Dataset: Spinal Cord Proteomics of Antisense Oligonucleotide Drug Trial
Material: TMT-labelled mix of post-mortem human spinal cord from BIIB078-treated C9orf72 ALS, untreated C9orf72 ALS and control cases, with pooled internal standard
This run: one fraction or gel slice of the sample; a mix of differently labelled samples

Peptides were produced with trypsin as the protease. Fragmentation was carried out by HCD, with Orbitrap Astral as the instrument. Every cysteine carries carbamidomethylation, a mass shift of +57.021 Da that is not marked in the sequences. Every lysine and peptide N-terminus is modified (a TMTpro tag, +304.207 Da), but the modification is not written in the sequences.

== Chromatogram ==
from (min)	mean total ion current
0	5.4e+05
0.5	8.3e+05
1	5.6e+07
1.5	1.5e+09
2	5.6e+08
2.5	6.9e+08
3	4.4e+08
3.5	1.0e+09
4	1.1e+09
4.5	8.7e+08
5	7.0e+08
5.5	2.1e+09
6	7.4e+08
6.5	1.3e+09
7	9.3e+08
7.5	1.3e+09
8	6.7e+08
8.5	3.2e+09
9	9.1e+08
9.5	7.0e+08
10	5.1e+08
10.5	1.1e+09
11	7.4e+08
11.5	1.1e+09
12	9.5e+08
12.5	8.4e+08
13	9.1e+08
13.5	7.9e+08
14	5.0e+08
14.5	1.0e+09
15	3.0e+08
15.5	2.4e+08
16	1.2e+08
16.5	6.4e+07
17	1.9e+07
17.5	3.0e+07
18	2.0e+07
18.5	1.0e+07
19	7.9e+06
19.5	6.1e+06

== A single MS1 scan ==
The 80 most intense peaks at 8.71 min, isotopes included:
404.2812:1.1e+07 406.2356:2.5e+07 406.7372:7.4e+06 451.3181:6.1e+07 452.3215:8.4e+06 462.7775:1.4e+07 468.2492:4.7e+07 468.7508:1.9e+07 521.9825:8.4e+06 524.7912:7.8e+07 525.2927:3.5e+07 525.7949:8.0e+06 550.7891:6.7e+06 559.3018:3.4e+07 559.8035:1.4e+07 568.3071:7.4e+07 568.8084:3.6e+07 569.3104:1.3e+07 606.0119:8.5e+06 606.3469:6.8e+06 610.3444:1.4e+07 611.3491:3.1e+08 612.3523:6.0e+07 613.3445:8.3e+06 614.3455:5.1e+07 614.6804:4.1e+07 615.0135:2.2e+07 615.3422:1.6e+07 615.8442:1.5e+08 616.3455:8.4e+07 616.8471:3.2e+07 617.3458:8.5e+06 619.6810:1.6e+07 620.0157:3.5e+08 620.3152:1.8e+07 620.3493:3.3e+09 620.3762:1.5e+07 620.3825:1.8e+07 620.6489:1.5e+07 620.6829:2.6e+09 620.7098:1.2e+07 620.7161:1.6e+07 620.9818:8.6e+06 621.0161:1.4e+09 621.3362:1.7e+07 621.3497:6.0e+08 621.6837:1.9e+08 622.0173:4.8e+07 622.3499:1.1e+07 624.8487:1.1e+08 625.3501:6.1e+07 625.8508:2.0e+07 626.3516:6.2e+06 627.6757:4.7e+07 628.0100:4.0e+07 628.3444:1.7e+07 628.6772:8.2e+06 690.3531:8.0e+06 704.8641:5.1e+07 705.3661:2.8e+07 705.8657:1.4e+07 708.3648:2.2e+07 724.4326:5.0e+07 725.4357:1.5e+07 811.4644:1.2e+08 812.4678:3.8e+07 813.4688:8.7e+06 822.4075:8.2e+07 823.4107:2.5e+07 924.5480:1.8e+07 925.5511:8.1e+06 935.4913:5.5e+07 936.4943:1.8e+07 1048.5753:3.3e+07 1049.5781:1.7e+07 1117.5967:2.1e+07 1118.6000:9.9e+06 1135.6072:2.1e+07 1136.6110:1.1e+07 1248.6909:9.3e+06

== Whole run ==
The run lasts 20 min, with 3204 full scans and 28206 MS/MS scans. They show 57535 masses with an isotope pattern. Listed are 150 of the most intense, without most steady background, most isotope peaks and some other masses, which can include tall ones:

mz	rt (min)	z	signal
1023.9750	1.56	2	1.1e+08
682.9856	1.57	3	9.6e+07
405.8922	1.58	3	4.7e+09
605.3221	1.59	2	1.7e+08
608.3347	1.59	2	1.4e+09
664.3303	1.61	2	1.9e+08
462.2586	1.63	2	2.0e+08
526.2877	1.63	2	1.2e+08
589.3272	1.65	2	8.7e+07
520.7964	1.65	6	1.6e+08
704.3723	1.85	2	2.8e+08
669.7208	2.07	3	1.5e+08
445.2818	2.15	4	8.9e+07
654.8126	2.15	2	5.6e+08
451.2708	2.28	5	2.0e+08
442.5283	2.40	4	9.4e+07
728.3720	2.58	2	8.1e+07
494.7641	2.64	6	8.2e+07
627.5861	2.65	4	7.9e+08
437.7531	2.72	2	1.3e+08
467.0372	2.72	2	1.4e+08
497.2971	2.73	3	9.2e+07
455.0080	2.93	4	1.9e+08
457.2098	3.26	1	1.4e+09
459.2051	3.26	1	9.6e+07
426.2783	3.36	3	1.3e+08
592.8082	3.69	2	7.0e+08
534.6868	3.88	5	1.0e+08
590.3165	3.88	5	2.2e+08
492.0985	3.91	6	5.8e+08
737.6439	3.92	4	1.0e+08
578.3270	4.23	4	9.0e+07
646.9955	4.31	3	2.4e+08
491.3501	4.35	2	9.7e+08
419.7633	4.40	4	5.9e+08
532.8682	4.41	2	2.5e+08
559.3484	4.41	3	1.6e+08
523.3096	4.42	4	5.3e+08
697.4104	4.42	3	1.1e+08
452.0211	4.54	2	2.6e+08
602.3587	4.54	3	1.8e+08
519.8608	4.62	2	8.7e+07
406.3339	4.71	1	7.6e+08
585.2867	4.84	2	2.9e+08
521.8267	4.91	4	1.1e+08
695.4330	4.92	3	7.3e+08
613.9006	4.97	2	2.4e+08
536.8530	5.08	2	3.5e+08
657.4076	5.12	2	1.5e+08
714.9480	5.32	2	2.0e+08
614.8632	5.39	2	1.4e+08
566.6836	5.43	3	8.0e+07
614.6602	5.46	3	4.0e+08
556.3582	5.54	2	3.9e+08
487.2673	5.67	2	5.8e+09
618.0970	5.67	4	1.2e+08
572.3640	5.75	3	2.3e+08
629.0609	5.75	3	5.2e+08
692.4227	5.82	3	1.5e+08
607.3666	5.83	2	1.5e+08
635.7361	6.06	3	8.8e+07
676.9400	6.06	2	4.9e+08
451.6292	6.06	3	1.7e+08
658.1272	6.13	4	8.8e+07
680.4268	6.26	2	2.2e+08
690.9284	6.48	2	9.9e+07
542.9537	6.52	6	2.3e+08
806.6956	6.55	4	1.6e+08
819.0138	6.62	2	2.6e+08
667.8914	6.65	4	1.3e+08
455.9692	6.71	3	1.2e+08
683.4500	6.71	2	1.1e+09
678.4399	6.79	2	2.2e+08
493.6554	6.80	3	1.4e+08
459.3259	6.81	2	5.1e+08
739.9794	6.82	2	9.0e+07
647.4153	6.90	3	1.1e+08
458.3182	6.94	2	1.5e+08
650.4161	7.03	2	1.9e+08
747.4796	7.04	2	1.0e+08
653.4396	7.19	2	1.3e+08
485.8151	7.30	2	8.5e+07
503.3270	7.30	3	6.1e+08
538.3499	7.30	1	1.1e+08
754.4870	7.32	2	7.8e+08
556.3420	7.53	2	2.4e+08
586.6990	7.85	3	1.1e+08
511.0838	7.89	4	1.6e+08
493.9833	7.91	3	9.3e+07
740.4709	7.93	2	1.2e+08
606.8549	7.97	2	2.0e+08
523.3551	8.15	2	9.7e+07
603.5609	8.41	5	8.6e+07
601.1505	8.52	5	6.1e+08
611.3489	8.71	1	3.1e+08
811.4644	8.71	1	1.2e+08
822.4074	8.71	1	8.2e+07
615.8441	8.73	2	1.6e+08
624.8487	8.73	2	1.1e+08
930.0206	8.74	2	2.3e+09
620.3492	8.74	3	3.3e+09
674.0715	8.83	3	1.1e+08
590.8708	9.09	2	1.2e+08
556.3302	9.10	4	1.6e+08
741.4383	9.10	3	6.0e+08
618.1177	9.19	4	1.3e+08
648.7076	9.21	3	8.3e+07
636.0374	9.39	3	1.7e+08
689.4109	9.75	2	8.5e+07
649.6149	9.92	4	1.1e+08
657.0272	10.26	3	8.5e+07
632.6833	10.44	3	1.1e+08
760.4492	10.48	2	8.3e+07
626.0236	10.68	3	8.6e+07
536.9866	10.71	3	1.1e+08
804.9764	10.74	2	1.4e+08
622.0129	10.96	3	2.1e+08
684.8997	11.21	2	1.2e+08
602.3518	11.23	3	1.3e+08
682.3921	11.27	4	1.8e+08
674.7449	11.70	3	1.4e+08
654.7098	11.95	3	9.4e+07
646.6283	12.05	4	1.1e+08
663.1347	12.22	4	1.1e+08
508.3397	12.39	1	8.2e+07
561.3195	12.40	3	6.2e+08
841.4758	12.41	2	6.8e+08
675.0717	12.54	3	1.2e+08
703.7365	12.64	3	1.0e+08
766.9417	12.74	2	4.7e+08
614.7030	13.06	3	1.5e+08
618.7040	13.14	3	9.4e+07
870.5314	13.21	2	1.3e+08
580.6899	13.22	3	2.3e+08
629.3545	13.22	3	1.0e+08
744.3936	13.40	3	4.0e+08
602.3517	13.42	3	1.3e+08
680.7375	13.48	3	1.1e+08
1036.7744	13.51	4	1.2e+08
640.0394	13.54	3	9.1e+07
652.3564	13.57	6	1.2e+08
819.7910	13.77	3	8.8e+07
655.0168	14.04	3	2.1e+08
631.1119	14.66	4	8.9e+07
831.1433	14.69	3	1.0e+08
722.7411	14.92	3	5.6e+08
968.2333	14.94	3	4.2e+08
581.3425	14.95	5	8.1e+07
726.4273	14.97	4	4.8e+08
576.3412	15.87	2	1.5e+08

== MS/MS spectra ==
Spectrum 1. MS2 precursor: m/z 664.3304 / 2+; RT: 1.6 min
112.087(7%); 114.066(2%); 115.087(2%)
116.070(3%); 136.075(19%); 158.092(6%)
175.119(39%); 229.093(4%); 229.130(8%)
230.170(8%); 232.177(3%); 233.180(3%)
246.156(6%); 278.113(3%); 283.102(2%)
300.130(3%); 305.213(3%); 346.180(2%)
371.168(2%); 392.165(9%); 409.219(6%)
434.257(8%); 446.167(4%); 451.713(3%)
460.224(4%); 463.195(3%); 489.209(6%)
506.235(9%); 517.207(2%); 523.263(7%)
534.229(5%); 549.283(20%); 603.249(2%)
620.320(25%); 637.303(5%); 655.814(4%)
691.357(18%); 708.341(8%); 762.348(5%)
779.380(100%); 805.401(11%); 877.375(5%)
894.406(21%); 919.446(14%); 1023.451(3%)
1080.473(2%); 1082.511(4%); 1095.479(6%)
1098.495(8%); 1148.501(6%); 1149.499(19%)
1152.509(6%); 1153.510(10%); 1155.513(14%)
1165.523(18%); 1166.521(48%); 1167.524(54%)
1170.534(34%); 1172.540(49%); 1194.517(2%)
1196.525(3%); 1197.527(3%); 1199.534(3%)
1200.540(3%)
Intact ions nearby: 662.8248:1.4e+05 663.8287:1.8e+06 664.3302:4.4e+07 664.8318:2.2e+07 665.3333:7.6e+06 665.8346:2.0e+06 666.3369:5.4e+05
Suggested sequence: EDAANNYAR - very strong
Peaks accounted for:
mz,ion
779.38,y7
175.12,y1
620.32,b3
894.41,y8
549.28,b2
136.08,imm Y
691.36,b4
919.45,b6
805.40,b5
506.24,y4-NH3
434.26,b1
708.34,y6
229.13,y2-NH3
112.09,imm R-NH3
523.26,y4
158.09,y1-NH3
409.22,y3
246.16,y2
877.38,y8-NH3
762.35,y7-NH3
637.30,y5
655.81,parent-NH3++
1082.51,b7
229.09,int. NN
463.20,int. ANNY
300.13,int. ANN
305.21,whole tag
278.11,int. NY
371.17,int. AANN

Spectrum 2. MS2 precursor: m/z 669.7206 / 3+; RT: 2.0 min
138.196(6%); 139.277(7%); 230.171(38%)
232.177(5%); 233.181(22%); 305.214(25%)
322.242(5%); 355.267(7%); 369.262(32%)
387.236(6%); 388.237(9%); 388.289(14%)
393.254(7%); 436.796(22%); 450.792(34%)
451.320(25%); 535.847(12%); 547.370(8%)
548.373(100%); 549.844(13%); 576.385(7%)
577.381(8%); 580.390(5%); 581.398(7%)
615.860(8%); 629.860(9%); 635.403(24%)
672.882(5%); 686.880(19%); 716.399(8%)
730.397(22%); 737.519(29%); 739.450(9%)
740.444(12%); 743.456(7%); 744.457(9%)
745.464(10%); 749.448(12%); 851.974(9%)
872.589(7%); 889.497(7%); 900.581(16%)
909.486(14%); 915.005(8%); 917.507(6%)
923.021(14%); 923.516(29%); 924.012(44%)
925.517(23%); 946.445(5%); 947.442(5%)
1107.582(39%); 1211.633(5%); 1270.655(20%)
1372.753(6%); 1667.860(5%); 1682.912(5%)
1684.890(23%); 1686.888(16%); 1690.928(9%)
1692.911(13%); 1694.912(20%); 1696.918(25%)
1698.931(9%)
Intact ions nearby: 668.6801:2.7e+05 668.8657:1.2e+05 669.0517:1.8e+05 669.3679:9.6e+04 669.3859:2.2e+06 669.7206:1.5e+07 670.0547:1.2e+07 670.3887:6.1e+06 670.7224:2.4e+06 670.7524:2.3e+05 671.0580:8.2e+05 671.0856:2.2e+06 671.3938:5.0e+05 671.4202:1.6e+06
Suggested sequence: KYPTCNSPK - very strong
Peaks accounted for:
mz,ion
548.37,y2
1107.58,y7
450.79,b2++
369.26,b1++
737.52,b1
305.21,whole tag
451.32,y1
635.40,y3
730.40,b7++
686.88,b6++
900.58,b2
909.49,y5
549.84,b4++
749.45,y4
629.86,b5++
872.59,a2
1372.75,b6

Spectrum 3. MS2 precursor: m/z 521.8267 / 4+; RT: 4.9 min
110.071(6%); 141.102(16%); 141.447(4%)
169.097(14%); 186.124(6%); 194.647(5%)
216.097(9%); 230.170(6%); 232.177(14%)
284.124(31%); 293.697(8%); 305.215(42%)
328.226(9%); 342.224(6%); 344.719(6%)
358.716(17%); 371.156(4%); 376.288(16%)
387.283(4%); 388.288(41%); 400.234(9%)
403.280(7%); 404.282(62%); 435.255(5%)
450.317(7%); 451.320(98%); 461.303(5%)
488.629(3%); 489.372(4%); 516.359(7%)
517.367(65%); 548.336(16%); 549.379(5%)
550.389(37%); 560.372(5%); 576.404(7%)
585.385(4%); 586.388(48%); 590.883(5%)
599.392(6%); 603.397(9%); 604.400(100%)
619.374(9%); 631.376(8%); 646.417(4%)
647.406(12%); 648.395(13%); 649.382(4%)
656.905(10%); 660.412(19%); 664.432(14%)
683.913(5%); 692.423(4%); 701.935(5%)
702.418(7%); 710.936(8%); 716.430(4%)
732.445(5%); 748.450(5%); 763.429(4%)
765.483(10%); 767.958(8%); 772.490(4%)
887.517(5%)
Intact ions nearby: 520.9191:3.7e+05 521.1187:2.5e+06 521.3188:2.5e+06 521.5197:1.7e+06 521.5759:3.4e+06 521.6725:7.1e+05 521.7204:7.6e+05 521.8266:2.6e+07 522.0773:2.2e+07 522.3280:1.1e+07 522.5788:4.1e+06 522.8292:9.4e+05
Suggested sequence: VLSPADKTNVK - very strong
Peaks accounted for:
mz,ion
604.40,b3
451.32,y1
517.37,b2
404.28,b1
586.39,b3-H2O
305.22,whole tag
550.39,y2
284.12,int. PAD
660.41,b7++
141.10,int. PA-CO
376.29,a1
548.34,int. DK
664.43,y3
169.10,int. PA
648.40,y6-NH3++
647.41,y3-NH3
656.91,y6++
765.48,y4
216.10,int. TN
619.37,int. ADK
710.94,b8++
767.96,b9++
631.38,int. DKT-H2O
576.40,a3
702.42,b8-NH3++
599.39,y5++
748.45,y4-NH3
590.88,y5-NH3++
701.94,b8-H2O++
683.91,y7-NH3++
887.52,b6
732.45,y8-NH3++
646.42,y3-H2O
692.42,y7++
763.43,int. DKTN
371.16,int. SPAD
772.49,b5
489.37,a2
649.38,int. DKT
716.43,int. PADK

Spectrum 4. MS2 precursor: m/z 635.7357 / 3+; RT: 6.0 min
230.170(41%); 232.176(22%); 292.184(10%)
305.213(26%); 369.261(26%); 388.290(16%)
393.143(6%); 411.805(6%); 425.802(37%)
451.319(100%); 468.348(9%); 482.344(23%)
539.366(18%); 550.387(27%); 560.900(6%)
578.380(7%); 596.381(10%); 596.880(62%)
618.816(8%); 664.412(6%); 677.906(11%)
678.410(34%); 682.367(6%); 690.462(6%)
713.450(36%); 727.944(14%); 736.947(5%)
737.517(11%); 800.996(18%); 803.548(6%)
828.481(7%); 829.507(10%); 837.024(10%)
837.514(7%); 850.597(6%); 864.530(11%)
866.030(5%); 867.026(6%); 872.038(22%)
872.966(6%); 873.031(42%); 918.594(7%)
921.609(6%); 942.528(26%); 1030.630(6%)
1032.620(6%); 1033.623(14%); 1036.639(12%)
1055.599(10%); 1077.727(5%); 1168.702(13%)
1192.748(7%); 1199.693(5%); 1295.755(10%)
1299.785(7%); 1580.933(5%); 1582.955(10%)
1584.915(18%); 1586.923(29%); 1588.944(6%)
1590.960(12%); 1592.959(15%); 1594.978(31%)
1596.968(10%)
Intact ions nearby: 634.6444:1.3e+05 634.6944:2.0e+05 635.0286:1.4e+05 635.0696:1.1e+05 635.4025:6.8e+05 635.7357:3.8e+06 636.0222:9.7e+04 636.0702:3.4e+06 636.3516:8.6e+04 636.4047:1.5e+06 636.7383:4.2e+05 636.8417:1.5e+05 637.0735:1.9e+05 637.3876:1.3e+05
Suggested sequence: KLINDYVK - very strong
Peaks accounted for:
mz,ion
451.32,y1
596.88,b5++
425.80,b2++
713.45,y3
678.41,b6++
550.39,y2
942.53,y5
305.21,whole tag
369.26,b1++
482.34,b3++
539.37,b4++
727.94,b7++
737.52,b1
1055.60,y6
828.48,y4
1192.75,b5
850.60,b2
1077.73,b4

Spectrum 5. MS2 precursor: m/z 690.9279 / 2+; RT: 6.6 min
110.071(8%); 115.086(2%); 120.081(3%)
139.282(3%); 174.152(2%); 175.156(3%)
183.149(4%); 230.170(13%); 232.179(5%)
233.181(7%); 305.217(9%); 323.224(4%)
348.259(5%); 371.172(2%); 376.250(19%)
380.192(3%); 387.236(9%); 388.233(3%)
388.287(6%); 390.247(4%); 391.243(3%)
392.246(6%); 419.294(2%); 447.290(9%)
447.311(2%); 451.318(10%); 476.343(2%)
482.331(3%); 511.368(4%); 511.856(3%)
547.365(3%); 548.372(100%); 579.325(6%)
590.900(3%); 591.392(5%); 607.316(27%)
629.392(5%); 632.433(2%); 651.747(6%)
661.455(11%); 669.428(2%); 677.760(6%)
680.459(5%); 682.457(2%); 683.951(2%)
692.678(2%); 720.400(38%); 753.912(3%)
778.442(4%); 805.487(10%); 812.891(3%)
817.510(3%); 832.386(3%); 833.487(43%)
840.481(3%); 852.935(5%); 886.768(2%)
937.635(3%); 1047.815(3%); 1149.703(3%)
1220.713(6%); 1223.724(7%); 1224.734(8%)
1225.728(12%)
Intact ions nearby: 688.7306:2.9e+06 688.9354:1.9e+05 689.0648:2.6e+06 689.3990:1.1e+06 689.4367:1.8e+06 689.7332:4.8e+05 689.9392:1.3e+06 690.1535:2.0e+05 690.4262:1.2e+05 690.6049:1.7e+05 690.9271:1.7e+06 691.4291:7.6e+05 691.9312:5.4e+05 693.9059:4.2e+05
Suggested sequence: AACLLPK - very strong
Peaks accounted for:
mz,ion
548.37,y2
833.49,b5
720.40,b4
607.32,b3
376.25,b1
661.46,y3
451.32,y1
805.49,a5
447.29,b2
579.33,a3
348.26,a1
419.29,a2

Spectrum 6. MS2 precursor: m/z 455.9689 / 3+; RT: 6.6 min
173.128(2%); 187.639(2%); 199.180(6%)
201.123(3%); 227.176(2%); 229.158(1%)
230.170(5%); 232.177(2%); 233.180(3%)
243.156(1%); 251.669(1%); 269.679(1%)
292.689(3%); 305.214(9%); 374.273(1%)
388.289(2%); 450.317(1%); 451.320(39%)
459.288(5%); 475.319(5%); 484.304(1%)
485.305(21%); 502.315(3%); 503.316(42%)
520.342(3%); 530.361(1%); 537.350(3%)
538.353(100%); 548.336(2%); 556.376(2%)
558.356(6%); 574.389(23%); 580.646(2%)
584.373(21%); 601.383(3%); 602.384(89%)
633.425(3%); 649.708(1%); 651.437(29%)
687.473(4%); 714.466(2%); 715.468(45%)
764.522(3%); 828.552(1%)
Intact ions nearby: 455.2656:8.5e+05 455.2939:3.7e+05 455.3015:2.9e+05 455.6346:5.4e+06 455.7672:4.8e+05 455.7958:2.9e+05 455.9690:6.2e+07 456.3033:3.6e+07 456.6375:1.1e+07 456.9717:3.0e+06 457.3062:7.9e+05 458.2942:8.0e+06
Suggested sequence: PTVIISK - very strong
Peaks accounted for:
mz,ion
538.35,y2
602.38,b3
715.47,b4
503.32,b2
451.32,y1
651.44,y3
574.39,a3
584.37,b3-H2O
485.31,b2-H2O
305.21,whole tag
199.18,int. II-CO
475.32,a2
687.47,a4
520.34,y2-H2O
633.43,y3-H2O
764.52,y4
201.12,int. TV
173.13,int. TV-CO
227.18,int. II
828.55,b5
269.68,y2++
374.27,a1

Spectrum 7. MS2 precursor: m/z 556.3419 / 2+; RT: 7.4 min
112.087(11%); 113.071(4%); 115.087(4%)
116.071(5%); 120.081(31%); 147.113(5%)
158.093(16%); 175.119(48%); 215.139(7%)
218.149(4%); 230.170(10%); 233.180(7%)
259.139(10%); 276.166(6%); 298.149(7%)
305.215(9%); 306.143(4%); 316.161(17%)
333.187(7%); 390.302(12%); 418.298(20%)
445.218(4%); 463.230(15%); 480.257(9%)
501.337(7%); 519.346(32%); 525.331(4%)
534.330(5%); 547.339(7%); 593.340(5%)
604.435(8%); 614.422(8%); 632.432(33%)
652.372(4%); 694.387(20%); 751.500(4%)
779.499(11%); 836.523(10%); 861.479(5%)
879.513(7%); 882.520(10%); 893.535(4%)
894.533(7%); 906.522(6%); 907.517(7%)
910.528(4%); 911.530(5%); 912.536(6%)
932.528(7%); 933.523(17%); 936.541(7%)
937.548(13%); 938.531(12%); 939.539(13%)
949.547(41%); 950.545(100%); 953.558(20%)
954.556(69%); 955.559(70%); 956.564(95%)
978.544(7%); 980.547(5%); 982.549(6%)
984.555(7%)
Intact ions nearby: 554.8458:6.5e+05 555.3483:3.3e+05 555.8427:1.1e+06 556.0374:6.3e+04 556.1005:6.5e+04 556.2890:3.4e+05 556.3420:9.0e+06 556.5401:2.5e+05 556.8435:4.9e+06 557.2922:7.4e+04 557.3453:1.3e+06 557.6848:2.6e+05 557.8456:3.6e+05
Suggested sequence: ITIFGTR - very strong
Peaks accounted for:
mz,ion
175.12,y1
632.43,b3
519.35,b2
120.08,imm F
694.39,y6
418.30,b1
316.16,y3-NH3
158.09,y1-NH3
463.23,y4-NH3
390.30,a1
779.50,b4
112.09,imm R-NH3
836.52,b5
259.14,y2-NH3
480.26,y4
305.22,whole tag
604.44,a3
614.42,b3-H2O
547.34,parent-H2O++
501.34,b2-H2O
333.19,y3
276.17,y2
593.34,y5
751.50,a4
306.14,int. FGT

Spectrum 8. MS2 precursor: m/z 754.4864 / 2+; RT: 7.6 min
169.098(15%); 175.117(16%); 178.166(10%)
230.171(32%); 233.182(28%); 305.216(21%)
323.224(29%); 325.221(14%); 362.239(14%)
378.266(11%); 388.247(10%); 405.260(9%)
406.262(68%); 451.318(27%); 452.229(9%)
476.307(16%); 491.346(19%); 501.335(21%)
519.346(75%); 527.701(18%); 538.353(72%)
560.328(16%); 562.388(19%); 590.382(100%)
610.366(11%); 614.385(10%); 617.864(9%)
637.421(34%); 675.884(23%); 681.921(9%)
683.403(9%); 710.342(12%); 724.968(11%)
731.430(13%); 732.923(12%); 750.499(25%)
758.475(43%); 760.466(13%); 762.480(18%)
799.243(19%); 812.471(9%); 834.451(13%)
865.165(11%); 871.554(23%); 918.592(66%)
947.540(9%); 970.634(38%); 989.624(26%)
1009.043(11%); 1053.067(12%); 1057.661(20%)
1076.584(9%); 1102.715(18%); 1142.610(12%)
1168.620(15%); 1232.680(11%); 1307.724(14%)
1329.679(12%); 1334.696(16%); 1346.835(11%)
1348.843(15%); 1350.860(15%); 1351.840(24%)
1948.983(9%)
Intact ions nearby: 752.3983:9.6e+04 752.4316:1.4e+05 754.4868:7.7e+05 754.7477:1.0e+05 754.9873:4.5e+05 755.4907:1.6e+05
Suggested sequence: TIAPALVSK - very strong
Peaks accounted for:
mz,ion
590.38,b3
519.35,b2
538.35,y2
406.26,b1
918.59,y6
758.48,b5
970.63,b7
637.42,y3
451.32,y1
989.62,y7
750.50,y4
871.55,b6
305.22,whole tag
501.34,b2-H2O
1057.66,b8
562.39,a3
491.35,a2
1102.72,y8
169.10,int. AP
378.27,a1

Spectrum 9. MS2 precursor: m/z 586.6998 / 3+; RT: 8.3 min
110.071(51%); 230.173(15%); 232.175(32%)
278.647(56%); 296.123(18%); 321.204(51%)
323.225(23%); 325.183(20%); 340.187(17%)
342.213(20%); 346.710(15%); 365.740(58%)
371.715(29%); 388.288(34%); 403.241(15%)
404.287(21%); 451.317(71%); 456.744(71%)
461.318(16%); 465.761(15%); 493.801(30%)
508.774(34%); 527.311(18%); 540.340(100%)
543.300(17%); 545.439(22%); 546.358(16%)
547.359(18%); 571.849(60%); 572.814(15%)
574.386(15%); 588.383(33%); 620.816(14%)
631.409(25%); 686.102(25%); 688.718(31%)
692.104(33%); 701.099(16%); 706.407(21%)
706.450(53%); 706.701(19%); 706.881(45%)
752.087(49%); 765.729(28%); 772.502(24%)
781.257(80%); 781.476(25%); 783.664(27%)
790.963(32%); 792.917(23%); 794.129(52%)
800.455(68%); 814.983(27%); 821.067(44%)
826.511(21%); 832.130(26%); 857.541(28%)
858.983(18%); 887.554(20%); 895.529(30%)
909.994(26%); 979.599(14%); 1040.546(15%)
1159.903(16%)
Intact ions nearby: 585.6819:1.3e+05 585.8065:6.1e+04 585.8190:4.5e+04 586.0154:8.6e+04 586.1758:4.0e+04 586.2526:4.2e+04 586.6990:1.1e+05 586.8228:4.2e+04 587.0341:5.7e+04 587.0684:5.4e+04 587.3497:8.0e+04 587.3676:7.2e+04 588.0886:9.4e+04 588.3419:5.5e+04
Suggested sequence: VVAGVANALAHK - strong
Peaks accounted for:
mz,ion
451.32,y1
110.07,imm H
588.38,y2
631.41,b4
772.50,y4
404.29,b1
826.51,y5-NH3
574.39,b3

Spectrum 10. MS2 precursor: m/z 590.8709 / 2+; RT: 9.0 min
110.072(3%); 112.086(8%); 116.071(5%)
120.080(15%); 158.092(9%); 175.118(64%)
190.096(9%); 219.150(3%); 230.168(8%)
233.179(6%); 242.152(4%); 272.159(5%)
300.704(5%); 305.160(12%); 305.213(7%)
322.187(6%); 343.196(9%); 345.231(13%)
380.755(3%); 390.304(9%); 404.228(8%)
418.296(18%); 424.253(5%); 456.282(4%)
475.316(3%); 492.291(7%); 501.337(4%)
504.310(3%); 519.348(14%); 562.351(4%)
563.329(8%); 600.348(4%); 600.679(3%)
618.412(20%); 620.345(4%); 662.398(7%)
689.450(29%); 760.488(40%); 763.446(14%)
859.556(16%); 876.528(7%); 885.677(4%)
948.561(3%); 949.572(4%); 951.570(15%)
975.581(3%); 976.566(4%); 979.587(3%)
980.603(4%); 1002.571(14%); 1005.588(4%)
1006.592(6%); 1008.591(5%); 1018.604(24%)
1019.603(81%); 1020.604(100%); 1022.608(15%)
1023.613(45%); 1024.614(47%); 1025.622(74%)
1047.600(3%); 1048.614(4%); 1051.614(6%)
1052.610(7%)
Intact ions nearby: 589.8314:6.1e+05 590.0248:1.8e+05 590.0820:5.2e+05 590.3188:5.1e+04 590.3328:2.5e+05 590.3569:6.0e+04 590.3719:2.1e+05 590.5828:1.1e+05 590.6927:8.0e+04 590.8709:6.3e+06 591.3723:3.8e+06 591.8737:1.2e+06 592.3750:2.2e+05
Suggested sequence: LTVAAVFR - very strong
Peaks accounted for:
mz,ion
175.12,y1
760.49,b5
689.45,b4
618.41,b3
418.30,b1
859.56,b6
120.08,imm F
519.35,b2
763.45,y7
305.16,y2-NH3
158.09,y1-NH3
390.30,a1
343.20,int. TVAA
563.33,y5
404.23,y3-NH3
112.09,imm R-NH3
662.40,y6
492.29,y4
305.21,whole tag
322.19,y2
272.16,int. TVA
242.15,int. VAA
501.34,b2-H2O

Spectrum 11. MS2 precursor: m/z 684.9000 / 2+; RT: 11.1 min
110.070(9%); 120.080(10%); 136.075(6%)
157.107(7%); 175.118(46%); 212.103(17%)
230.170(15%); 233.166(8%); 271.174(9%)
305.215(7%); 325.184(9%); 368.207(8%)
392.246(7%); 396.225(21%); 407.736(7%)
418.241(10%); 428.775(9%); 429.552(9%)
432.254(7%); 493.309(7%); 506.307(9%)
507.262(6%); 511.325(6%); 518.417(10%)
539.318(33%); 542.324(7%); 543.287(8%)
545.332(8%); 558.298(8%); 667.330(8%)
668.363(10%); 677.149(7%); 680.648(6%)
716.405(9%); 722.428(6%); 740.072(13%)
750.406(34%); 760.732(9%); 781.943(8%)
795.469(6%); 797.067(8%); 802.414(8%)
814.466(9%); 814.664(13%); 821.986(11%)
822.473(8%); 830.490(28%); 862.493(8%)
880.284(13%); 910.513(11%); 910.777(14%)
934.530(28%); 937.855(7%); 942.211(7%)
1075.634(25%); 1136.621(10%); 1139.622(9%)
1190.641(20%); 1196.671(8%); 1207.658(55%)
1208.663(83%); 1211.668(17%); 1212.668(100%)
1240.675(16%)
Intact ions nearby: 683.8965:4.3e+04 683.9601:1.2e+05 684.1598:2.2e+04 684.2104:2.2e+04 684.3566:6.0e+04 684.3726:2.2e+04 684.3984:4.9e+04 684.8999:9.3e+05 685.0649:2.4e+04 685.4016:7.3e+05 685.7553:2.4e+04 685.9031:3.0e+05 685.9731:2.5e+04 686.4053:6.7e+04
Suggested sequence: SFPNLAFIR - very strong
Peaks accounted for:
mz,ion
175.12,y1
750.41,b4
539.32,b2
934.53,b6
830.49,y7
396.23,int. PNLA
120.08,imm F
418.24,y3-NH3
271.17,y2-NH3
325.18,int. PNL
716.41,y6-NH3
506.31,y4
392.25,b1
157.11,y1-H2O
305.22,whole tag
511.33,a2

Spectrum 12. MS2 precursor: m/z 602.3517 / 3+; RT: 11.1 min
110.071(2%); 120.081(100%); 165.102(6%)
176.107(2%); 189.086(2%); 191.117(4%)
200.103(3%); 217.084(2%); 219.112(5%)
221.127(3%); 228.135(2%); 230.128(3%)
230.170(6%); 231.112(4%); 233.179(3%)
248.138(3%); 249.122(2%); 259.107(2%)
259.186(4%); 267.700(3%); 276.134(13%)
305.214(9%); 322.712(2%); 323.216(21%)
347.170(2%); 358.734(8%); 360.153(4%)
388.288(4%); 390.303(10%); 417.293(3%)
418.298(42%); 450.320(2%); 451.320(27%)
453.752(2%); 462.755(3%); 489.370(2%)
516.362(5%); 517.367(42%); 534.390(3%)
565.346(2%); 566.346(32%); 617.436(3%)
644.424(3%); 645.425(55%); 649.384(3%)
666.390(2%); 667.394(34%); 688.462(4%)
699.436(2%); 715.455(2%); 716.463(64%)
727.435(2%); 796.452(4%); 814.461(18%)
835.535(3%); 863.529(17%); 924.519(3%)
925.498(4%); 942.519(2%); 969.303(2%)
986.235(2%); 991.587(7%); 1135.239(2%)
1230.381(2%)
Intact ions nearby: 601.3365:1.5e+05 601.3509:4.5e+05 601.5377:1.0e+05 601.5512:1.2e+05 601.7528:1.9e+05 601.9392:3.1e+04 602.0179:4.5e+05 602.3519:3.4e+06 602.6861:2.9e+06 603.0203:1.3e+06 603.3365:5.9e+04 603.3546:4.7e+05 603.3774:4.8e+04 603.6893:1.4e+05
Suggested sequence: LVQAFQFTDK - very strong
Peaks accounted for:
mz,ion
120.08,imm F
716.46,b4
645.43,b3
517.37,b2
418.30,b1
667.39,y3
566.35,y2
451.32,y1
814.46,y4
863.53,b5
276.13,int. FQ
390.30,a1
305.21,whole tag
991.59,b6
219.11,int. AF
231.11,int. FT-H2O
688.46,a4
796.45,y4-H2O
191.12,int. AF-CO
925.50,y5-NH3
248.14,int. FQ-CO
835.54,a5
221.13,int. FT-CO
649.38,y3-H2O
617.44,a3
200.10,int. QA
462.76,y5-H2O++
228.14,int. VQ
489.37,a2
249.12,int. FT
942.52,y5
699.44,b4-NH3
347.17,int. QAF

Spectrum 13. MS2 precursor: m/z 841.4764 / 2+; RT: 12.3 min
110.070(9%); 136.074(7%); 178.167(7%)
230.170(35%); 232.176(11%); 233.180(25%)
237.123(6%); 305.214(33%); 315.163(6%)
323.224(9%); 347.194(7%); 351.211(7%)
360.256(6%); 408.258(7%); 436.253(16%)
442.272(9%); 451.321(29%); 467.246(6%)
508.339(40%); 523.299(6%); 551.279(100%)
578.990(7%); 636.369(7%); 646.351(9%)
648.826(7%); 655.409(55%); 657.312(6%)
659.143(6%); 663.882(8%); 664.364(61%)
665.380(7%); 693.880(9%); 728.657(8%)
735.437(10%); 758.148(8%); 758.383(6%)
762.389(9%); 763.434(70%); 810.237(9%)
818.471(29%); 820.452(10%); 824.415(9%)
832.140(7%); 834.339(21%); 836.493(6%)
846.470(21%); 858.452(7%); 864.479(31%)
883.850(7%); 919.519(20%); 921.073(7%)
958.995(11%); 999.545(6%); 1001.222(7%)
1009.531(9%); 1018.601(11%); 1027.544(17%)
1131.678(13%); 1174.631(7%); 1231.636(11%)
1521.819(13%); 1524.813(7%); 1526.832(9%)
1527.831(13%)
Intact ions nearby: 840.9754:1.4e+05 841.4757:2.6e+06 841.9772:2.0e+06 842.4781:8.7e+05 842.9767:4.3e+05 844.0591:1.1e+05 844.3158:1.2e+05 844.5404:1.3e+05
Suggested sequence: MDLVTYFGK - very strong
Peaks accounted for:
mz,ion
551.28,b2
763.43,b4
664.36,b3
655.41,y3
508.34,y2
305.21,whole tag
864.48,b5
818.47,y4
451.32,y1
846.47,b5-H2O
919.52,y5
1027.54,b6
436.25,b1
1131.68,y7
1231.64,b8
1018.60,y6
735.44,a4
1009.53,b6-H2O
646.35,b3-H2O
136.07,imm Y
636.37,a3
408.26,a1
999.55,a6

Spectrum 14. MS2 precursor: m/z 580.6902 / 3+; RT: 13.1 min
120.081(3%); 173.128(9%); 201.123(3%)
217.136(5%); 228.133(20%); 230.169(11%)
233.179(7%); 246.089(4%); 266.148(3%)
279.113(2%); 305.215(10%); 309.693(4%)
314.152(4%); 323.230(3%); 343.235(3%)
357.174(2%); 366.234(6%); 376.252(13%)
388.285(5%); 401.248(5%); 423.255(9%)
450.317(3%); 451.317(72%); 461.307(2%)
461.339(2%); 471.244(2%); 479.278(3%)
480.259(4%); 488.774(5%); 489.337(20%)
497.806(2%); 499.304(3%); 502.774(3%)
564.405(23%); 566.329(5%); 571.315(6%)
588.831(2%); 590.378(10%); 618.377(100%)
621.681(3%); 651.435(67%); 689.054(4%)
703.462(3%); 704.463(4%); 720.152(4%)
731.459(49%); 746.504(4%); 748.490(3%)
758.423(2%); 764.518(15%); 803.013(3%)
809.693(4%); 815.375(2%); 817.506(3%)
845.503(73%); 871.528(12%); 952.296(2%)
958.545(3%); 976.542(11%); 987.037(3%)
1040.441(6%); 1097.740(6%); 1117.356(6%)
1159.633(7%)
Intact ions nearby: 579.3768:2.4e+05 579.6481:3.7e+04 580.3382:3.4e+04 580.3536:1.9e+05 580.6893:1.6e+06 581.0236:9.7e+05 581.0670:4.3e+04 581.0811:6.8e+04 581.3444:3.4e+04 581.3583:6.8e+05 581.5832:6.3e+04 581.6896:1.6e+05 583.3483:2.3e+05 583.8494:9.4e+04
Suggested sequence: ALELNMLSLK - very strong
Peaks accounted for:
mz,ion
618.38,b3
845.50,b5
451.32,y1
651.44,y3
731.46,b4
564.41,y2
228.13,int. LN
489.34,b2
764.52,y4
376.25,b1
976.54,b6
590.38,a3
305.22,whole tag
173.13,int. LS-CO
1159.63,b8-NH3
746.50,y4-H2O
246.09,int. NM
817.51,a5
201.12,int. LS
703.46,a4
357.17,int. ELN
461.34,a2

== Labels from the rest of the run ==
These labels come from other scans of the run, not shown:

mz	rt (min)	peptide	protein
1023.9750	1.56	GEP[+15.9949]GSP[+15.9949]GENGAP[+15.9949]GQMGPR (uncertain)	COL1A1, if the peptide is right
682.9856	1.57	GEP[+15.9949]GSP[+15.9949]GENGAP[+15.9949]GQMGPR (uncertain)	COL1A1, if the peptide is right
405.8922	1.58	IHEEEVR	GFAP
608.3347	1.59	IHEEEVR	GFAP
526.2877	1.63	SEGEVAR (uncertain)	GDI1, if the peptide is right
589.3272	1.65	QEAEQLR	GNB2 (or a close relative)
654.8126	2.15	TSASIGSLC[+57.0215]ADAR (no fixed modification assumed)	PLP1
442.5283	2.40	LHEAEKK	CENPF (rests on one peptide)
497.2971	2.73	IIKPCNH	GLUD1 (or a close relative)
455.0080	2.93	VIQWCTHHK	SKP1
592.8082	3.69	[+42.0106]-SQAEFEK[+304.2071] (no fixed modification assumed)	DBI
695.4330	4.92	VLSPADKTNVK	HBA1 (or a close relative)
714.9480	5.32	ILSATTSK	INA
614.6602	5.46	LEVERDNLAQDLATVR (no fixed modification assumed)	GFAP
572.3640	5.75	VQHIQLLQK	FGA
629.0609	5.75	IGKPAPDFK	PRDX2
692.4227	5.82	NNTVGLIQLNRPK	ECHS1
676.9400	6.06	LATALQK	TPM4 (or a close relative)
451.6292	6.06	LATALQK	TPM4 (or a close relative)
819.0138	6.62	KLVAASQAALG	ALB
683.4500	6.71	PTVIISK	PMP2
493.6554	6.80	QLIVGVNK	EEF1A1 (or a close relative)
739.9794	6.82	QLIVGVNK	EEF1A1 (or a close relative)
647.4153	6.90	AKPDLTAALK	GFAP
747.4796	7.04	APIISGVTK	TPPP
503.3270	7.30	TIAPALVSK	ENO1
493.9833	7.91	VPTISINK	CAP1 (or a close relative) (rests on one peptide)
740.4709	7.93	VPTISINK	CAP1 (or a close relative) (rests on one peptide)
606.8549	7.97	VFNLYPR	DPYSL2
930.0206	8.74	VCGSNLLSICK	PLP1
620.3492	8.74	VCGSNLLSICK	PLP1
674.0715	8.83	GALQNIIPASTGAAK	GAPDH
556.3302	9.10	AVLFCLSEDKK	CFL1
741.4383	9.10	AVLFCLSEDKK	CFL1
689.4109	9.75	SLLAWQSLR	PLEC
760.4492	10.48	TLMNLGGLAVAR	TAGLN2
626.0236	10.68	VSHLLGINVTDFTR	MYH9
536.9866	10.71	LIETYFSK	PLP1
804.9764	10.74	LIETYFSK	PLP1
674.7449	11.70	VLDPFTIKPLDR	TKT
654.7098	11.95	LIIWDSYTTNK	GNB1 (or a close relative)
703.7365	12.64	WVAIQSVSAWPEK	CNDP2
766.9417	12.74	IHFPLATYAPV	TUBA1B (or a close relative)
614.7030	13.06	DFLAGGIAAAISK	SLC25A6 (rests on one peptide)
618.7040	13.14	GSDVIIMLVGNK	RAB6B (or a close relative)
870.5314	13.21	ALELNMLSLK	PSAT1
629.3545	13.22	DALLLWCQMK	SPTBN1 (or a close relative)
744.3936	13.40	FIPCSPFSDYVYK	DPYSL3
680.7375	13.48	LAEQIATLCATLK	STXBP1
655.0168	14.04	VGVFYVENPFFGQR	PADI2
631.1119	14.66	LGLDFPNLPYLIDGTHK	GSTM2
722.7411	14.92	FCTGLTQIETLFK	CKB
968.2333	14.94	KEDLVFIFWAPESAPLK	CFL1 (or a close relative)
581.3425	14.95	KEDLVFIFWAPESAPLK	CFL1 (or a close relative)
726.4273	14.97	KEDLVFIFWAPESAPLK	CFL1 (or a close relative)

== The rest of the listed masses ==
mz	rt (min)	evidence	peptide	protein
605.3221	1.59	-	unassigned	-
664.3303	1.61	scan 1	EDAANNYAR	TUBA1B (or a close relative)
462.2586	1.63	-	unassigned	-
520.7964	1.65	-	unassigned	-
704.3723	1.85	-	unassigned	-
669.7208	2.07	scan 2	KYPTCNSPK	PTPRZ1
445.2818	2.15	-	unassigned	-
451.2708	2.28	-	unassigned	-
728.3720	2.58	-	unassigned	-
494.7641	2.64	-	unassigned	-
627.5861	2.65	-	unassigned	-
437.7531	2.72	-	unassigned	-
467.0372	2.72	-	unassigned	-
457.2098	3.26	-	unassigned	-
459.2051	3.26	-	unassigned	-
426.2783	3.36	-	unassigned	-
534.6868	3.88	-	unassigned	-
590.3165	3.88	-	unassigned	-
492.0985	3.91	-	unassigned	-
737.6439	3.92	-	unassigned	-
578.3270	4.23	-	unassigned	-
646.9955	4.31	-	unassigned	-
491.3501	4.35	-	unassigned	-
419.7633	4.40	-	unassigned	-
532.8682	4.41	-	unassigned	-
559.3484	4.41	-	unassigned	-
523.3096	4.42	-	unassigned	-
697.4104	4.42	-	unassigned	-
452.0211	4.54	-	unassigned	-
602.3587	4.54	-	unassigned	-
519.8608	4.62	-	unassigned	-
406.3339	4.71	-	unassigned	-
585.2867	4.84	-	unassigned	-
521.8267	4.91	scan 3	VLSPADKTNVK	HBA1 (or a close relative)
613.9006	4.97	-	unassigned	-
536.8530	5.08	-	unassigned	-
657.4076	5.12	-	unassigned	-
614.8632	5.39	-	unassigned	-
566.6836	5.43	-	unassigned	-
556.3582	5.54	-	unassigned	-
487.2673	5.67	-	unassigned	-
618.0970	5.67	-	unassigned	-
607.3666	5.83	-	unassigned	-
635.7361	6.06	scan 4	KLINDYVK	SERPINA3
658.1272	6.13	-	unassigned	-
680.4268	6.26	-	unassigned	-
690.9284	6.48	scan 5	AACLLPK	ALB
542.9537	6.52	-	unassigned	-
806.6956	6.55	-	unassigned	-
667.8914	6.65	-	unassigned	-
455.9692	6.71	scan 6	PTVIISK	PMP2
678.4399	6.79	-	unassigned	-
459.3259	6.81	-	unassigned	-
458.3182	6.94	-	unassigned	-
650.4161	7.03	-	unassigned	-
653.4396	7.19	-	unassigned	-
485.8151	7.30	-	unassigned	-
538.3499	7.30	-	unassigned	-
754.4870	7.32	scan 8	TIAPALVSK	ENO1
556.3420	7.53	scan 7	ITIFGTR	ANXA5
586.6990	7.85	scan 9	VVAGVANALAHK	HBB (or a close relative)
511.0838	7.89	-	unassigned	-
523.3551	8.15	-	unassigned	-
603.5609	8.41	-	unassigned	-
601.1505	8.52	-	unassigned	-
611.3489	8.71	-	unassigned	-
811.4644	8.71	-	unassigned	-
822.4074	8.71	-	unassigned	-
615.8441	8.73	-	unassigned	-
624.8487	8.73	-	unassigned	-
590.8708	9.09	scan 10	LTVAAVFR	TUBB4A (or a close relative)
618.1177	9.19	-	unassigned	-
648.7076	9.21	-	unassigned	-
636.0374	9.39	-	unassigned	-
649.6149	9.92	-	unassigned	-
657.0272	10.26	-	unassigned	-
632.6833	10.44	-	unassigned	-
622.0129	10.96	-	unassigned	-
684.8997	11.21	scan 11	SFPNLAFIR	PRELP
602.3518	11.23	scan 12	LVQAFQFTDK	PRDX1
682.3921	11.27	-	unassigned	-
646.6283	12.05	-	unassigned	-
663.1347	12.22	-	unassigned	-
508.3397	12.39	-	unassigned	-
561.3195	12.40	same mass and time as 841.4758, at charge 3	MDLVTYFGK	CNP
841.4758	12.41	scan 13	MDLVTYFGK	CNP
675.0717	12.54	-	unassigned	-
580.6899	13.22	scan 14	ALELNMLSLK	PSAT1
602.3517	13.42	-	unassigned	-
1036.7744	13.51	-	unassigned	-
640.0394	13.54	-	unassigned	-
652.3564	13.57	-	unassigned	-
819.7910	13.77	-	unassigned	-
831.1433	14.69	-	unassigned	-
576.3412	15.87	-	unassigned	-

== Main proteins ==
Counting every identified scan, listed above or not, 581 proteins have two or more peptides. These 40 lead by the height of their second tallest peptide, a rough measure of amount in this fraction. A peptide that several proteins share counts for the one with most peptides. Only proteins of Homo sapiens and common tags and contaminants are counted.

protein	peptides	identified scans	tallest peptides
Myelin proteolipid protein (PLP1, P60201)	12	47	3.3e+09 5.6e+08 1.4e+08
Glial fibrillary acidic protein (GFAP, P14136)	45	76	4.7e+09 4.0e+08 1.1e+08
Albumin (ALB, P02768)	21	29	1.5e+09 2.6e+08 9.9e+07
Tubulin alpha-1B chain (TUBA1B, P68363) (or a close relative)	23	29	4.7e+08 1.9e+08 3.2e+07
Dihydropyrimidinase-related protein 2 (DPYSL2, Q16555)	7	10	2.0e+08 1.5e+08 9.5e+06
Glyceraldehyde-3-phosphate dehydrogenase (GAPDH, P04406)	18	30	1.2e+08 1.1e+08 5.2e+07
Cofilin-1 (CFL1, P23528)	6	15	1.6e+08 8.1e+07 5.4e+07
Hemoglobin subunit alpha (HBA1, P69905)	18	25	7.3e+08 7.0e+07 4.0e+07
Tubulin beta-4A chain (TUBB4A, P04350)	24	35	1.2e+08 6.7e+07 4.4e+07
Peroxiredoxin-2 (PRDX2, P32119)	2	5	5.2e+08 6.7e+07
Plectin (PLEC, Q15149)	33	40	8.5e+07 6.2e+07 2.6e+07
Dihydropyrimidinase-related protein 3 (DPYSL3, Q14195)	3	8	4.0e+08 6.0e+07 2.9e+06
Alpha-enolase (ENO1, P06733)	14	21	7.8e+08 5.4e+07 7.9e+06
Creatine kinase B-type (CKB, P12277)	5	15	5.6e+08 4.9e+07 1.5e+06
Collagen alpha-3(VI) chain (COL6A3, P12111)	9	13	7.6e+07 4.2e+07 1.2e+07
Alpha-internexin (INA, Q16352)	6	9	2.0e+08 4.2e+07 1.4e+07
Transketolase (TKT, P29401)	7	18	1.4e+08 3.9e+07 2.4e+07
Trifunctional enzyme subunit alpha, mitochondrial (HADHA, P40939)	5	14	5.0e+07 3.7e+07 2.1e+07
Spectrin beta chain, non-erythrocytic 1 (SPTBN1, Q01082)	16	26	1.0e+08 3.3e+07 2.3e+07
S-phase kinase-associated protein 1 (SKP1, P63208)	3	4	1.9e+08 2.8e+07 6.3e+05
Cytoplasmic dynein 1 heavy chain 1 (DYNC1H1, Q14204)	15	20	2.7e+07 2.7e+07 1.1e+07
Filamin-C (FLNC, Q14315)	12	16	3.1e+07 2.5e+07 1.9e+06
Hemoglobin subunit beta (HBB, P68871)	13	17	1.1e+08 2.3e+07 1.3e+07
Ras-related protein Rab-5C (RAB5C, P51148)	3	7	4.4e+07 2.3e+07 1.9e+06
Importin subunit beta-1 (KPNB1, Q14974)	3	6	3.0e+07 2.2e+07 1.0e+06
Myelin basic protein (MBP, P02686)	15	25	4.3e+07 2.1e+07 2.0e+07
Spectrin alpha chain, non-erythrocytic 1 (SPTAN1, Q13813)	13	19	4.7e+07 2.1e+07 2.9e+06
Phosphoserine aminotransferase (PSAT1, Q9Y617)	8	14	2.3e+08 1.7e+07 3.7e+06
ATP-dependent 6-phosphofructokinase, liver type (PFKL, P17858)	4	9	1.7e+07 1.7e+07 1.8e+06
Pyruvate dehydrogenase E1 component subunit beta, mitochondrial (PDHB, P11177)	3	7	2.9e+07 1.7e+07 3.3e+06
Acyl-CoA-binding protein (DBI, P07108)	2	3	7.0e+08 1.6e+07
Dual specificity mitogen-activated protein kinase kinase 1 (MAP2K1, Q02750)	4	7	3.0e+07 1.5e+07 1.4e+07
Puromycin-sensitive aminopeptidase (NPEPPS, P55786)	2	5	2.2e+07 1.3e+07
Moesin (MSN, P26038)	8	11	3.0e+07 1.2e+07 8.2e+06
Glutamate dehydrogenase 1, mitochondrial (GLUD1, P00367)	6	9	9.2e+07 1.2e+07 2.7e+06
Collagen alpha-1(VI) chain (COL6A1, P12109)	3	4	2.8e+07 1.1e+07 1.3e+06
Calcium-binding protein 39 (CAB39, Q9Y376)	2	4	1.1e+07 1.1e+07
Annexin A5 (ANXA5, P08758)	5	8	2.4e+08 1.0e+07 4.4e+06
Filamin-B (FLNB, O75369)	4	6	1.9e+07 1.0e+07 2.6e+06
Vimentin (VIM, P08670)	3	4	1.2e+07 9.9e+06 8.3e+05